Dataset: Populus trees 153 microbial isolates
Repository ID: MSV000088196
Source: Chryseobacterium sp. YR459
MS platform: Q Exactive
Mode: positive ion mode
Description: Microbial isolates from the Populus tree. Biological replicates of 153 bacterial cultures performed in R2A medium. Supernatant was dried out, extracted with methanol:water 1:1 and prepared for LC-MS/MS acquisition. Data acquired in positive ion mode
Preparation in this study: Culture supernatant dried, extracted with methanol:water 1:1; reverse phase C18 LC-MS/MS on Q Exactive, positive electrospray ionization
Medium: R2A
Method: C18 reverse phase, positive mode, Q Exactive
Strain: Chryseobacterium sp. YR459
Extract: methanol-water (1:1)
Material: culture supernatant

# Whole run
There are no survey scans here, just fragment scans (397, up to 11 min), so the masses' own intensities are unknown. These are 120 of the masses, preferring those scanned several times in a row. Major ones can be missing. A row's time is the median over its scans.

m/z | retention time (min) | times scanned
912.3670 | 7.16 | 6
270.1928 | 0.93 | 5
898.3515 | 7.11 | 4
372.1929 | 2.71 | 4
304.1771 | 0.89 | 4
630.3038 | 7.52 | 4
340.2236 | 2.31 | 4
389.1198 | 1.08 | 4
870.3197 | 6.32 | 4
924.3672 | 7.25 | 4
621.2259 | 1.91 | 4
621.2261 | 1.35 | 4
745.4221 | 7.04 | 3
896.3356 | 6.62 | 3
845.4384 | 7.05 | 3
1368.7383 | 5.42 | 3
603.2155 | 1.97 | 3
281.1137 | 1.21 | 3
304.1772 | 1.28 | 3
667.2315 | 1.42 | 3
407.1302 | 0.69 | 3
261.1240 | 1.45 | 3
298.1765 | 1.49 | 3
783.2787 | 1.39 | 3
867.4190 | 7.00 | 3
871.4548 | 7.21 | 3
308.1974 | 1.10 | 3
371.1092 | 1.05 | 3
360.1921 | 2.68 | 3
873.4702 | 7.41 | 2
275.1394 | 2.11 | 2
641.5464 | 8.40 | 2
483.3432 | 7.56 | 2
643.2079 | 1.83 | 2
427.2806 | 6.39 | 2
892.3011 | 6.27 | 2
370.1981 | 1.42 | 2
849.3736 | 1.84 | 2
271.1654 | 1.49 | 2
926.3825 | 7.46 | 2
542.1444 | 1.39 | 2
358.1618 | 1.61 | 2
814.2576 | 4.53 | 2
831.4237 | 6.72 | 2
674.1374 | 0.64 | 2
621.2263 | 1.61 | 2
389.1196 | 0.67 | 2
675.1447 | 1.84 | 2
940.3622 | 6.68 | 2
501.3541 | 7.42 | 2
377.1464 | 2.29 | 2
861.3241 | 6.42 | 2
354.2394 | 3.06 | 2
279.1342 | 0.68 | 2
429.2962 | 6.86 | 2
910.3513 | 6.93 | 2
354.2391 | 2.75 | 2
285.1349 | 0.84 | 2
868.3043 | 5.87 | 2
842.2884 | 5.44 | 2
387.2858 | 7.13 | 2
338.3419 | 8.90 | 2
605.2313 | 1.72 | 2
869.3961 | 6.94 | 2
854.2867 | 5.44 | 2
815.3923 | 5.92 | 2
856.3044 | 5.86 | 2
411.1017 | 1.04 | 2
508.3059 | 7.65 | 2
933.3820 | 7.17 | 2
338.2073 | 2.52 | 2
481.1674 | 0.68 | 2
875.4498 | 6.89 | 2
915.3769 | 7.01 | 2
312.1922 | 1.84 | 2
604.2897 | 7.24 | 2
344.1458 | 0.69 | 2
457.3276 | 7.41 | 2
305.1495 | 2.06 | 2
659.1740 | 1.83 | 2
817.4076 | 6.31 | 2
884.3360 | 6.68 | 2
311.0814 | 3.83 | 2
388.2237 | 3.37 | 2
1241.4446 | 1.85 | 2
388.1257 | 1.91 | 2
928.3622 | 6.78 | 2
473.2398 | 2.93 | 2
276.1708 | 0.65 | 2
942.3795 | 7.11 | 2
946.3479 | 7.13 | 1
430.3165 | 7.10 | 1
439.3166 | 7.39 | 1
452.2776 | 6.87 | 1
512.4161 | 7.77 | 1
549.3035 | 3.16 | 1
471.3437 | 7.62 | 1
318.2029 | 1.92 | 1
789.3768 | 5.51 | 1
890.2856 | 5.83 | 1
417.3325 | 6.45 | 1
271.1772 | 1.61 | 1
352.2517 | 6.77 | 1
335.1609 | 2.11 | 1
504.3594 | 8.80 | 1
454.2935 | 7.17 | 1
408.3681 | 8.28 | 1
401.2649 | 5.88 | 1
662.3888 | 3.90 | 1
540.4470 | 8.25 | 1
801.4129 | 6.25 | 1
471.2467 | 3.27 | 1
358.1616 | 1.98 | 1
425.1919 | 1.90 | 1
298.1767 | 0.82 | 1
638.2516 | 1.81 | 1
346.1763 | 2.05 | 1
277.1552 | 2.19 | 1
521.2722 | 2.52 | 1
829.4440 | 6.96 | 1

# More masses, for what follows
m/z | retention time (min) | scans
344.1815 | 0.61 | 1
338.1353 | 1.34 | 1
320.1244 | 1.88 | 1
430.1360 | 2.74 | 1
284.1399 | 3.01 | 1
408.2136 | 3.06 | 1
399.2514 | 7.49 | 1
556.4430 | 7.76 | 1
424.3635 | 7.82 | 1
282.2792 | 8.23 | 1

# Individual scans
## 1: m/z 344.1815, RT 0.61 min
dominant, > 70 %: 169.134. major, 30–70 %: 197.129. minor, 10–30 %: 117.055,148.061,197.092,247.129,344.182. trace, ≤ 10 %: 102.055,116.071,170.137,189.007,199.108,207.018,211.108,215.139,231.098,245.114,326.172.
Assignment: Tentatively Pro-Val-Glu, CC(C)C(NC(=O)C1CCCN1)C(=O)NC(CCC(=O)O)C(=O)O or a related isomer (C15H25N3O6, [M+H]+).
Assigned peaks:
102.055: C4H8NO2+
116.071: C5H10NO2+
117.055: C5H9O3+
148.061: C5H10NO4+
169.134: C9H17N2O+
197.092: C9H13N2O3+
197.129: C10H17N2O2+
199.108: C9H15N2O3+
211.108: C10H15N2O3+
231.098: C9H15N2O5+
247.129: C10H19N2O5+
326.172: C15H24N3O5+
344.182: C15H26N3O6+ precursor

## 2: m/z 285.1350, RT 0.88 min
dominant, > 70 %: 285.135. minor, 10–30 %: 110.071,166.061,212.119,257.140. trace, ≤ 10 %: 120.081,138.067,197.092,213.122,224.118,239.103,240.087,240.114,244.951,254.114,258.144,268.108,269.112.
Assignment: Tentatively CYCLO(-HIS-PHE), O=C1NC(Cc2cnc[nH]2)C(=O)NC1Cc1ccccc1 or a related isomer (C15H16N4O2, [M+H]+).
Assigned peaks:
110.071: C5H8N3+
120.081: C8H10N+
138.067: C6H8N3O+
166.061: C7H8N3O2+
212.119: C13H14N3+
224.118: C14H14N3+
240.114: C14H14N3O+
257.140: C14H17N4O+
268.108: C15H14N3O2+
285.135: C15H17N4O2+ precursor

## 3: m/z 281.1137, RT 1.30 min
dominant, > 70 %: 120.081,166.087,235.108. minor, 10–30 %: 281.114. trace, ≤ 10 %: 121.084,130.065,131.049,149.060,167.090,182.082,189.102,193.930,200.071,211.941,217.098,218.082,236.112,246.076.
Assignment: Formula C13H16N2O5, ion [M+H]+. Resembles Asp-Phe (NC(CC(=O)O)C(O)=NC(Cc1ccccc1)C(=O)O) but not peak for peak; possibly an isomer.
Assigned peaks:
120.081: C8H10N+
130.065: C9H8N+
131.049: C9H7O+
149.060: C9H9O2+
166.087: C9H12NO2+
189.102: C11H13N2O+
200.071: C12H10NO2+
217.098: C12H13N2O2+
218.082: C12H12NO3+
235.108: C12H15N2O3+
246.076: C13H12NO4+
281.114: C13H17N2O5+ precursor

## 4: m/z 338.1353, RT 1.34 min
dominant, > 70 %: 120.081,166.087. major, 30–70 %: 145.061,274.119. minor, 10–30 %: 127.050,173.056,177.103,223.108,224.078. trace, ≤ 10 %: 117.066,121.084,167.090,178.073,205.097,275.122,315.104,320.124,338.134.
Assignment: Tentatively Asp-Gly-Phe, NC(CC(=O)O)C(=O)NCC(=O)NC(Cc1ccccc1)C(=O)O or a related isomer (C15H19N3O6, [M+H]+).
Assigned peaks:
120.081: C8H10N+
127.050: C5H7N2O2+
145.061: C5H9N2O3+
166.087: C9H12NO2+
173.056: C6H9N2O4+
177.103: C10H13N2O+
223.108: C11H15N2O3+
274.119: C14H16N3O3+
338.134: C15H20N3O6+ precursor

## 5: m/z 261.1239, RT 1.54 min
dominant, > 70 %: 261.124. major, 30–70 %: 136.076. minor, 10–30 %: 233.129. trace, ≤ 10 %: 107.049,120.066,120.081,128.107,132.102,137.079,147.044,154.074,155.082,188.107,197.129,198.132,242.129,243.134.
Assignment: Tentative: cyclo(tyrosyl-prolyl) (C14H16N2O3, [M+H]+), O=C1C(Cc2ccc(O)cc2)N=C(O)C2CCCN12, or a close isomer.
Assigned peaks:
107.049: C7H7O+
136.076: C8H10NO+
147.044: C9H7O2+
155.082: C7H11N2O2+
188.107: C12H14NO+
233.129: C13H17N2O2+
261.124: C14H17N2O3+ precursor

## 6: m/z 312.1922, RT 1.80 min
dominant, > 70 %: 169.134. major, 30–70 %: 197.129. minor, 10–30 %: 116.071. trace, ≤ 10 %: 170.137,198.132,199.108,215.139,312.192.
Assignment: Tentatively Pro-Val-Pro, CC(C)C(NC(=O)C1CCCN1)C(=O)N1CCCC1C(=O)O or a related isomer (C15H25N3O4, [M+H]+).
Structure candidates for C15H25N3O4 [M+H]+, most likely first:
Pro-Val-Pro, CC(C)C(NC(=O)C1CCCN1)C(=O)N1CCCC1C(=O)O: 0.30
Val-pro-pro, CC(C)C(N)C(=O)N1CCCC1C(=O)N1CCCC1C(=O)O: 0.11
not listed: 0.59
Assigned peaks:
116.071: C5H10NO2+
169.134: C9H17N2O+
197.129: C10H17N2O2+
312.192: C15H26N3O4+ precursor

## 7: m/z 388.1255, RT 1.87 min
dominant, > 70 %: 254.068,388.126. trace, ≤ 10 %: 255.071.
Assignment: Tentatively Cc1cc2nc3c(=O)[nH]c(=O)nc-3n(CC(O)C(O)C(O)CO)c2cc1C#N or a related isomer (C17H17N5O6, [M+H]+). Class: Pteridines and derivatives.
Structure candidates for C17H17N5O6 [M+H]+, most likely first:
Cc1cc2nc3c(=O)[nH]c(=O)nc-3n(CC(O)C(O)C(O)CO)c2cc1C#N: 0.30
[C-]#[N+]c1cc2c(cc1C)nc1c(=O)[nH]c(=O)nc-1n2CC(O)C(O)C(O)CO: 0.16
not listed: 0.54
Assigned peaks:
254.068: C12H8N5O2+
388.126: C17H18N5O6+ precursor

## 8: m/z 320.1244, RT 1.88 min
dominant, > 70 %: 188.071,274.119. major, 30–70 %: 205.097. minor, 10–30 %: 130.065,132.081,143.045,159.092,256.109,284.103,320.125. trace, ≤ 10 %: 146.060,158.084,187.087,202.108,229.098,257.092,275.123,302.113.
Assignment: Tentatively NC(CC(=O)NC(Cc1c[nH]c2ccccc12)C(=O)O)C(=O)O or a related isomer (C15H17N3O5, [M+H]+). Class: Carboxylic acids and derivatives.
Structure candidates for C15H17N3O5 [M+H]+, most likely first:
NC(CC(=O)NC(Cc1c[nH]c2ccccc12)C(=O)O)C(=O)O: 0.40
aspartyltryptophan, NC(CC(=O)O)C(=O)NC(Cc1c[nH]c2ccccc12)C(=O)O: 0.21
not listed: 0.39
Assigned peaks:
130.065: C9H8N+
132.081: C9H10N+
143.045: C5H7N2O3+
146.060: C9H8NO+
159.092: C10H11N2+
187.087: C11H11N2O+
188.071: C11H10NO2+
205.097: C11H13N2O2+
229.098: C13H13N2O2+
256.109: C14H14N3O2+
257.092: C14H13N2O3+
274.119: C14H16N3O3+
284.103: C15H14N3O3+
302.113: C15H16N3O4+
320.125: C15H18N3O5+ precursor

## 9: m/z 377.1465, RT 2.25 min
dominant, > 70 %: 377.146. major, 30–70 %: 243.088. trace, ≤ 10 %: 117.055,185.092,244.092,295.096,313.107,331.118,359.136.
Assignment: Likely Riboflavin, Cc1cc2nc3c(=O)[nH]c(=O)nc-3n(CC(O)C(O)C(O)CO)c2cc1C (C17H20N4O6, [M+H]+).
Structure candidates for C17H20N4O6 [M+H]+, most likely first:
Riboflavin, Cc1cc2nc3c(=O)[nH]c(=O)nc-3n(CC(O)C(O)C(O)CO)c2cc1C: 0.88
not listed: 0.12
Assigned peaks:
185.092: C8H13N2O3+
243.088: C12H11N4O2+ from *n1c2nc(=O)[nH]c(=O)c-2nc2cc(C)c(C)cc21
359.136: C17H19N4O5+
377.146: C17H21N4O6+ precursor

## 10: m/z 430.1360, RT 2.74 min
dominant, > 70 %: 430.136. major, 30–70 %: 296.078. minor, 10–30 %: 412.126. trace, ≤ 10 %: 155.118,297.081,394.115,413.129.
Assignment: Tentatively O=c1[nH]c(=O)c2nc(-c3c[nH]c4ccccc34)c(=O)n(CC(O)C(O)C(O)CO)c2[nH]1 (C19H19N5O7, [M+H]+). Class: Pteridines and derivatives.
Structure candidates for C19H19N5O7 [M+H]+, most likely first:
O=c1[nH]c(=O)c2nc(-c3c[nH]c4ccccc34)c(=O)n(CC(O)C(O)C(O)CO)c2[nH]1: 0.63
not listed: 0.37
Assigned peaks:
296.078: C14H10N5O3+
412.126: C19H18N5O6+
430.136: C19H20N5O7+ precursor

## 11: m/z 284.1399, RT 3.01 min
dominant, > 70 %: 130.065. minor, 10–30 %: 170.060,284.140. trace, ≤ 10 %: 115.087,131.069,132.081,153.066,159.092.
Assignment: cyclo(L-Trp-L-Pro), C16H17N3O2, [M+H]+, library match (level 2). SMILES O=C1NC(Cc2c[nH]c3ccccc23)C(=O)N2CCCC12.
Assigned peaks:
115.087: C5H11N2O+
130.065: C9H8N+ indolylmethyl (quinolinium)
132.081: C9H10N+ from *Cc1c[nH]c2ccccc12
153.066: C7H9N2O2+ from *C1NC(=O)C2CCCN2C1=O
159.092: C10H11N2+ tryptophan immonium
170.060: C11H8NO+
284.140: C16H18N3O2+ precursor

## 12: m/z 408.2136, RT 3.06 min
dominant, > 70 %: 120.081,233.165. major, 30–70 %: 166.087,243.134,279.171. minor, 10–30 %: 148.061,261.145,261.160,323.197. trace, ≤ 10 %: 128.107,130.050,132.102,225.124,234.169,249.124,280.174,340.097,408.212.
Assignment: Tentatively Glu-Leu-Phe, CC(C)CC(NC(=O)C(N)CCC(=O)O)C(=O)NC(Cc1ccccc1)C(=O)O or a related isomer (C20H29N3O6, [M+H]+). This scan alone may not settle the call.
Structure candidates for C20H29N3O6 [M+H]+, most likely first:
Glu-Leu-Phe, CC(C)CC(NC(=O)C(N)CCC(=O)O)C(=O)NC(Cc1ccccc1)C(=O)O: 0.22
not listed: 0.78
Assigned peaks:
120.081: C8H10N+
128.107: C7H14NO+
130.050: C5H8NO3+
132.102: C6H14NO2+
148.061: C5H10NO4+
166.087: C9H12NO2+
225.124: C11H17N2O3+
233.165: C14H21N2O+
243.134: C11H19N2O4+
249.124: C13H17N2O3+
261.145: C11H21N2O5+
261.160: C15H21N2O2+
279.171: C15H23N2O3+
323.197: C17H27N2O4+
408.212: C20H30N3O6+ precursor

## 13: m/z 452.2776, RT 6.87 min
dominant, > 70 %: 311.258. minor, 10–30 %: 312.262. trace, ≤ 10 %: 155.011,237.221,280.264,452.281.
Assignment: Lipid: LPE 16:1 (C21H42NO7P, [M+H]+).
Assigned peaks:
155.011: C3H8O5P+
237.221: C16H29O+
280.264: C18H34NO+
311.258: C19H35O3+
452.281: C21H43NO7P+ precursor

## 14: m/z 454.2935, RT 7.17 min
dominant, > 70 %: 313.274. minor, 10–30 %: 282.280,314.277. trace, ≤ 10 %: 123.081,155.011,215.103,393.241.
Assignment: [M+H]+ of LPE 16:0, C21H44NO7P (rule-based lipid annotation).
Assigned peaks:
155.011: C3H8O5P+
282.280: C18H36NO+
313.274: C19H37O3+
393.241: C19H38O6P+

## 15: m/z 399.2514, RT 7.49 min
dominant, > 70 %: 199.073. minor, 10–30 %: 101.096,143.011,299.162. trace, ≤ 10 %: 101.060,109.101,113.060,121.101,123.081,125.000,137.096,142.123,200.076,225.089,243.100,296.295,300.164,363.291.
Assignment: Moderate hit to Tri(butoxyethyl)phosphate, CCCCOCCOP(=O)(OCCOCCCC)OCCOCCCC; C18H39O7P as [M+H]+. The formula is firmer than the structure.
Assigned peaks:
125.000: C2H6O4P+
143.011: C2H8O5P+
199.073: C6H16O5P+
225.089: C8H18O5P+
243.100: C8H20O6P+
299.162: C12H28O6P+

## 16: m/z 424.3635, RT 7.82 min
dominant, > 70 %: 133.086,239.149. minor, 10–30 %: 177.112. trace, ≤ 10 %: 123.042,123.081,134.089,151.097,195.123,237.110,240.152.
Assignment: Likely Laureth-5, CCCCCCCCCCCCOCCOCCOCCOCCOCCO or a close isomer (C22H46O6, [M+NH4]+).
Structure candidates for C22H46O6 [M+NH4]+, most likely first:
Laureth-5, CCCCCCCCCCCCOCCOCCOCCOCCOCCO: 0.44
CCCCCCCCCCC(C)OCCOCCOCCOCCOCCO: 0.17
CCCCCCCCCC(CC)OCCOCCOCCOCCOCCO: 0.04
CCCCCCCC(CCCC)OCCOCCOCCOCCOCCO: 0.03
not listed: 0.32
Assigned peaks:
151.097: C6H15O4+
195.123: C8H19O5+
239.149: C10H23O6+

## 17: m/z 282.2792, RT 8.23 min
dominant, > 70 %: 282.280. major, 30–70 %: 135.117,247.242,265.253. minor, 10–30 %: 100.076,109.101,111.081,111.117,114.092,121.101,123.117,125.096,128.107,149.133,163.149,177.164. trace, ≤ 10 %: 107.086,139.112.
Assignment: Tentatively the lipid FA 18:1 amide (C18H35NO, [M+H]+).
Assigned peaks:
100.076: C5H10NO+
107.086: C8H11+
109.101: C8H13+
111.081: C7H11O+
111.117: C8H15+
114.092: C6H12NO+
121.101: C9H13+
123.117: C9H15+
125.096: C8H13O+
128.107: C7H14NO+
135.117: C10H15+
139.112: C9H15O+
149.133: C11H17+
247.242: C18H31+
265.253: C18H33O+
282.280: C18H36NO+ precursor

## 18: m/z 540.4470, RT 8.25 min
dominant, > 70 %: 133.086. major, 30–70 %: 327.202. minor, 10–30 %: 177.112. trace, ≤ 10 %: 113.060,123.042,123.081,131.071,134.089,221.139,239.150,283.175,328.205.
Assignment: Tentatively CCCCCCCCCCCCCCOCCOCCOCCOCCOCCOCCOCCO or a related isomer (C28H58O8, [M+NH4]+).
Assigned peaks:
123.081: C8H11O+
239.150: C10H23O6+
283.175: C12H27O7+
327.202: C14H31O8+

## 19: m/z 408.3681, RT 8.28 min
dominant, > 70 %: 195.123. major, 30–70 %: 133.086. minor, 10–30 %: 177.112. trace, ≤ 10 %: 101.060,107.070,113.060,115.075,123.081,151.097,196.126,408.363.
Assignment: Tentatively 2-[2-[2-(2-tetradecoxyethoxy)ethoxy]ethoxy]ethanol, CCCCCCCCCCCCCCOCCOCCOCCOCCO or a related isomer (C22H46O5, [M+NH4]+).
Assigned peaks:
107.070: C4H11O3+
151.097: C6H15O4+
195.123: C8H19O5+

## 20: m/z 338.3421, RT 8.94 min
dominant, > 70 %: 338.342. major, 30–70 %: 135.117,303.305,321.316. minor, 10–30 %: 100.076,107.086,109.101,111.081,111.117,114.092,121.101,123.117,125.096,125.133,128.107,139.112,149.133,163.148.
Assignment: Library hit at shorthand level: FA 22:1 amide | C22H43NO | [M+H]+.
Assigned peaks:
109.101: C8H13+
111.117: C8H15+
114.092: C6H12NO+
121.101: C9H13+
123.117: C9H15+
125.133: C9H17+
128.107: C7H14NO+
135.117: C10H15+
139.112: C9H15O+
149.133: C11H17+
163.148: C12H19+
303.305: C22H39+
321.316: C22H41O+
338.342: C22H44NO+ precursor

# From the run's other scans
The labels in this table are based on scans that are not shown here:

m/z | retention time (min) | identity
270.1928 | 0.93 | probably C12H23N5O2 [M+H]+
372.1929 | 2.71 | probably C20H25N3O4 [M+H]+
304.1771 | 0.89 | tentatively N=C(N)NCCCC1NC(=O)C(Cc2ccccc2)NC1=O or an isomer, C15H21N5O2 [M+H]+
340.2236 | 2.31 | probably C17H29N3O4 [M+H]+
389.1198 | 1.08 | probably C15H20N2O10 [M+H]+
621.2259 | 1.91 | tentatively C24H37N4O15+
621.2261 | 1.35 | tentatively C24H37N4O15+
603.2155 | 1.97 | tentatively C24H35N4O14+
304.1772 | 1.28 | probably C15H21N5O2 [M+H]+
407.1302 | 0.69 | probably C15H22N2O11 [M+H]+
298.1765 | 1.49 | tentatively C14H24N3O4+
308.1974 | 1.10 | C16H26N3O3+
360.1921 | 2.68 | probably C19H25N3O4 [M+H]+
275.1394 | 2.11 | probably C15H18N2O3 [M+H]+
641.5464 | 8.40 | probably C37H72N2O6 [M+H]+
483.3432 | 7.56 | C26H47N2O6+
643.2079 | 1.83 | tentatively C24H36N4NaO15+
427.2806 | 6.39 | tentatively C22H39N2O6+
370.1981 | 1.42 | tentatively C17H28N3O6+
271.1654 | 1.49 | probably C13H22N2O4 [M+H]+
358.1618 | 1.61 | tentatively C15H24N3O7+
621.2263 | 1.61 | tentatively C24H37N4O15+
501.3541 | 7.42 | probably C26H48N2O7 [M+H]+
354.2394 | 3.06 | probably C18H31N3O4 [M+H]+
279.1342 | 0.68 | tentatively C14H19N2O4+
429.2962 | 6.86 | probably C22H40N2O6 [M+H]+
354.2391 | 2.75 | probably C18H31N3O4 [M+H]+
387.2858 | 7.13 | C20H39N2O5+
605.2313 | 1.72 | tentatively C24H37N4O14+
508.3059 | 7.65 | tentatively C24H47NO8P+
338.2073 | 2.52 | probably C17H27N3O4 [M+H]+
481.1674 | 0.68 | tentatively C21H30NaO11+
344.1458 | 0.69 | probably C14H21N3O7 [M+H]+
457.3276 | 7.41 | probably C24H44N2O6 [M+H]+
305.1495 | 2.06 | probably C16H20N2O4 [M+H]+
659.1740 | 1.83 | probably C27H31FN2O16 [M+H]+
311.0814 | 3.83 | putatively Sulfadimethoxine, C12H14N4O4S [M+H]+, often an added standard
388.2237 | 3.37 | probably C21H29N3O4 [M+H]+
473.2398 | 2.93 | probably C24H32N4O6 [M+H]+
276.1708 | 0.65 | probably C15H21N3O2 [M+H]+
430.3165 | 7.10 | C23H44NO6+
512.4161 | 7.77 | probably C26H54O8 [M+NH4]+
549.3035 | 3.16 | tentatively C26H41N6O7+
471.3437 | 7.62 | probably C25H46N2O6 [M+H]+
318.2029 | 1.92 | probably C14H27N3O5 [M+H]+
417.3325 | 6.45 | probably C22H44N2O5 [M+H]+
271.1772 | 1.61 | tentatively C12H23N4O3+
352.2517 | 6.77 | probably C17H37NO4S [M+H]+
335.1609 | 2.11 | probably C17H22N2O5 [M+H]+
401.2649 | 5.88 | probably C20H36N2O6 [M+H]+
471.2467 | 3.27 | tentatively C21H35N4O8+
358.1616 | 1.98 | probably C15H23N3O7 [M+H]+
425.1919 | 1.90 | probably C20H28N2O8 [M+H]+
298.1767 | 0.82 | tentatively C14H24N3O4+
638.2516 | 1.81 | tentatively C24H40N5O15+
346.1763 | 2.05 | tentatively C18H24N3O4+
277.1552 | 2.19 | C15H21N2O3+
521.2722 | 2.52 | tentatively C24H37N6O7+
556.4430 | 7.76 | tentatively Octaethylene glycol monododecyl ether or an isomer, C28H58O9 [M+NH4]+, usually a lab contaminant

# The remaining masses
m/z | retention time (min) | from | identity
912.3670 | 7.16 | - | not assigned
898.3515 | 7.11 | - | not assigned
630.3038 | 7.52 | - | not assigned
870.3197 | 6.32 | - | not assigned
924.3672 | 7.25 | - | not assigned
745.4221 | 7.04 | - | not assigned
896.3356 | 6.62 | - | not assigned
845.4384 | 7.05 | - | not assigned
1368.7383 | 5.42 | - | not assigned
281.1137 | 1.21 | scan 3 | tentatively Asp-Phe or an isomer, C13H16N2O5 [M+H]+
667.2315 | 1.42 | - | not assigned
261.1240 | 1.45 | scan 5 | tentatively cyclo(tyrosyl-prolyl) or an isomer, C14H16N2O3 [M+H]+
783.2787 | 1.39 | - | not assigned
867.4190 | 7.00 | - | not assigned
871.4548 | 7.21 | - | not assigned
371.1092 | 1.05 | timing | probably [M+H-H2O]+ of the molecule that gives 389.1198 (C15H20N2O10)
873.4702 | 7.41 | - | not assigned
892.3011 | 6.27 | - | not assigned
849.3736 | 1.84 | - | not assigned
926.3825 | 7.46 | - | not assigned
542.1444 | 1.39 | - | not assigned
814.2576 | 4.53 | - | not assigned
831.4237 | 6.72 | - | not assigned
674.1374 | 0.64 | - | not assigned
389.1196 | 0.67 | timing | probably [M+H-H2O]+ of the molecule that gives 407.1302 (C15H22N2O11)
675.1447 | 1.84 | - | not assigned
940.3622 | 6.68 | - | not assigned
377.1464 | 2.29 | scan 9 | likely Riboflavin, C17H20N4O6 [M+H]+
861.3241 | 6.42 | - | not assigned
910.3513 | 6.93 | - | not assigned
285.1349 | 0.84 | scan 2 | tentatively CYCLO(-HIS-PHE) or an isomer, C15H16N4O2 [M+H]+
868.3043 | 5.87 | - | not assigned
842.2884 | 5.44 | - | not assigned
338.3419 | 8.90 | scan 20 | putatively FA 22:1 amide, C22H43NO [M+H]+, usually a lab contaminant
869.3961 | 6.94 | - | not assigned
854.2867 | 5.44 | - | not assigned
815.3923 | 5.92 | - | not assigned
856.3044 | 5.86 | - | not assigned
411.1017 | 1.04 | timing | probably [M+Na]+ of the molecule that gives 389.1198 (C15H20N2O10)
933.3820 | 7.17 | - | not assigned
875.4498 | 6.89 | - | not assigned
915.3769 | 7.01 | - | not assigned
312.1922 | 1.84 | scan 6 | tentatively Pro-Val-Pro or an isomer, C15H25N3O4 [M+H]+
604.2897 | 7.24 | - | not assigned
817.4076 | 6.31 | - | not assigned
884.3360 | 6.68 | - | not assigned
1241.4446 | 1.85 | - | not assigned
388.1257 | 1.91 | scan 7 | tentatively Cc1cc2nc3c(=O)[nH]c(=O)nc-3n(CC(O)C(O)C(O)CO)c2cc1C#N or an isomer, C17H17N5O6 [M+H]+
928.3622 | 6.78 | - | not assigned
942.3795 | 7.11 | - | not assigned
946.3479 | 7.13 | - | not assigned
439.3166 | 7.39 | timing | probably [M+H-H2O]+ of the molecule that gives 457.3276 (C24H44N2O6)
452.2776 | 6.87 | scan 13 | LPE 16:1, C21H42NO7P [M+H]+
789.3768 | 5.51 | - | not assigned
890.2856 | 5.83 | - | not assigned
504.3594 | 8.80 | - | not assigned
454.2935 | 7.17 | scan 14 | LPE 16:0, C21H44NO7P [M+H]+
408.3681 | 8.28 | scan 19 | tentatively 2-[2-[2-(2-tetradecoxyethoxy)ethoxy]ethoxy]ethanol or an isomer, C22H46O5 [M+NH4]+, usually a lab contaminant
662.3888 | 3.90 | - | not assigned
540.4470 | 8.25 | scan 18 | tentatively CCCCCCCCCCCCCCOCCOCCOCCOCCOCCOCCOCCO or an isomer, C28H58O8 [M+NH4]+, usually a lab contaminant
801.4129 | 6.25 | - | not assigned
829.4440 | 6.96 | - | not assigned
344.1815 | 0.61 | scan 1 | tentatively Pro-Val-Glu or an isomer, C15H25N3O6 [M+H]+
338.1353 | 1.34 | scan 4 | tentatively Asp-Gly-Phe or an isomer, C15H19N3O6 [M+H]+
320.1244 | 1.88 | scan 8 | tentatively NC(CC(=O)NC(Cc1c[nH]c2ccccc12)C(=O)O)C(=O)O or an isomer, C15H17N3O5 [M+H]+
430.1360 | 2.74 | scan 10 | tentatively O=c1[nH]c(=O)c2nc(-c3c[nH]c4ccccc34)c(=O)n(CC(O)C(O)C(O)CO)c2[nH]1, C19H19N5O7 [M+H]+
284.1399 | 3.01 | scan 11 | putatively cyclo(L-Trp-L-Pro), C16H17N3O2 [M+H]+
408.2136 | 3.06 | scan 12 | tentatively Glu-Leu-Phe or an isomer, C20H29N3O6 [M+H]+
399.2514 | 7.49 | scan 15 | tentatively Tri(butoxyethyl)phosphate or an isomer, C18H39O7P [M+H]+, usually a lab contaminant
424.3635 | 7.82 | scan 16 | likely Laureth-5 or an isomer, C22H46O6 [M+NH4]+, usually a lab contaminant
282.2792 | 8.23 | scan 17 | tentatively FA 18:1 amide, C18H35NO [M+H]+, usually a lab contaminant

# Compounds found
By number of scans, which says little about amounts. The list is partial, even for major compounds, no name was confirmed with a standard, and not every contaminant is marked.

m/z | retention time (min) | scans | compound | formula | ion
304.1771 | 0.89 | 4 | tentatively N=C(N)NCCCC1NC(=O)C(Cc2ccccc2)NC1=O or an isomer | C15H21N5O2 | [M+H]+
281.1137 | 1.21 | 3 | tentatively Asp-Phe or an isomer | C13H16N2O5 | [M+H]+
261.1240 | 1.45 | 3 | tentatively cyclo(tyrosyl-prolyl) or an isomer | C14H16N2O3 | [M+H]+
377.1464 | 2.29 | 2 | likely Riboflavin | C17H20N4O6 | [M+H]+
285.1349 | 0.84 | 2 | tentatively CYCLO(-HIS-PHE) or an isomer | C15H16N4O2 | [M+H]+
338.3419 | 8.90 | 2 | putatively FA 22:1 amide, usually a lab contaminant | C22H43NO | [M+H]+
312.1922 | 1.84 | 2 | tentatively Pro-Val-Pro or an isomer | C15H25N3O4 | [M+H]+
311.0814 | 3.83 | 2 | putatively Sulfadimethoxine, often an added standard | C12H14N4O4S | [M+H]+
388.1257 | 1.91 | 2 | tentatively Cc1cc2nc3c(=O)[nH]c(=O)nc-3n(CC(O)C(O)C(O)CO)c2cc1C#N or an isomer | C17H17N5O6 | [M+H]+
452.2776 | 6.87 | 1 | LPE 16:1 | C21H42NO7P | [M+H]+
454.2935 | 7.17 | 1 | LPE 16:0 | C21H44NO7P | [M+H]+
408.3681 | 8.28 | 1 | tentatively 2-[2-[2-(2-tetradecoxyethoxy)ethoxy]ethoxy]ethanol or an isomer, usually a lab contaminant | C22H46O5 | [M+NH4]+
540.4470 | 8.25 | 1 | tentatively CCCCCCCCCCCCCCOCCOCCOCCOCCOCCOCCOCCO or an isomer, usually a lab contaminant | C28H58O8 | [M+NH4]+
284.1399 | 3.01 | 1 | putatively cyclo(L-Trp-L-Pro) | C16H17N3O2 | [M+H]+
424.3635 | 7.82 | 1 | likely Laureth-5 or an isomer, usually a lab contaminant | C22H46O6 | [M+NH4]+
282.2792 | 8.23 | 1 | tentatively FA 18:1 amide, usually a lab contaminant | C18H35NO | [M+H]+
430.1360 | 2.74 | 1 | tentatively O=c1[nH]c(=O)c2nc(-c3c[nH]c4ccccc34)c(=O)n(CC(O)C(O)C(O)CO)c2[nH]1 | C19H19N5O7 | [M+H]+
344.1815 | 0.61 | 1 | tentatively Pro-Val-Glu or an isomer | C15H25N3O6 | [M+H]+
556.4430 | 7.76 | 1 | tentatively Octaethylene glycol monododecyl ether or an isomer, usually a lab contaminant | C28H58O9 | [M+NH4]+
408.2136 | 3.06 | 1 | tentatively Glu-Leu-Phe or an isomer | C20H29N3O6 | [M+H]+
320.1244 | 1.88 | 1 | tentatively NC(CC(=O)NC(Cc1c[nH]c2ccccc12)C(=O)O)C(=O)O or an isomer | C15H17N3O5 | [M+H]+
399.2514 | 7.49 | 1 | tentatively Tri(butoxyethyl)phosphate or an isomer, usually a lab contaminant | C18H39O7P | [M+H]+
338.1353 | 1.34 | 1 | tentatively Asp-Gly-Phe or an isomer | C15H19N3O6 | [M+H]+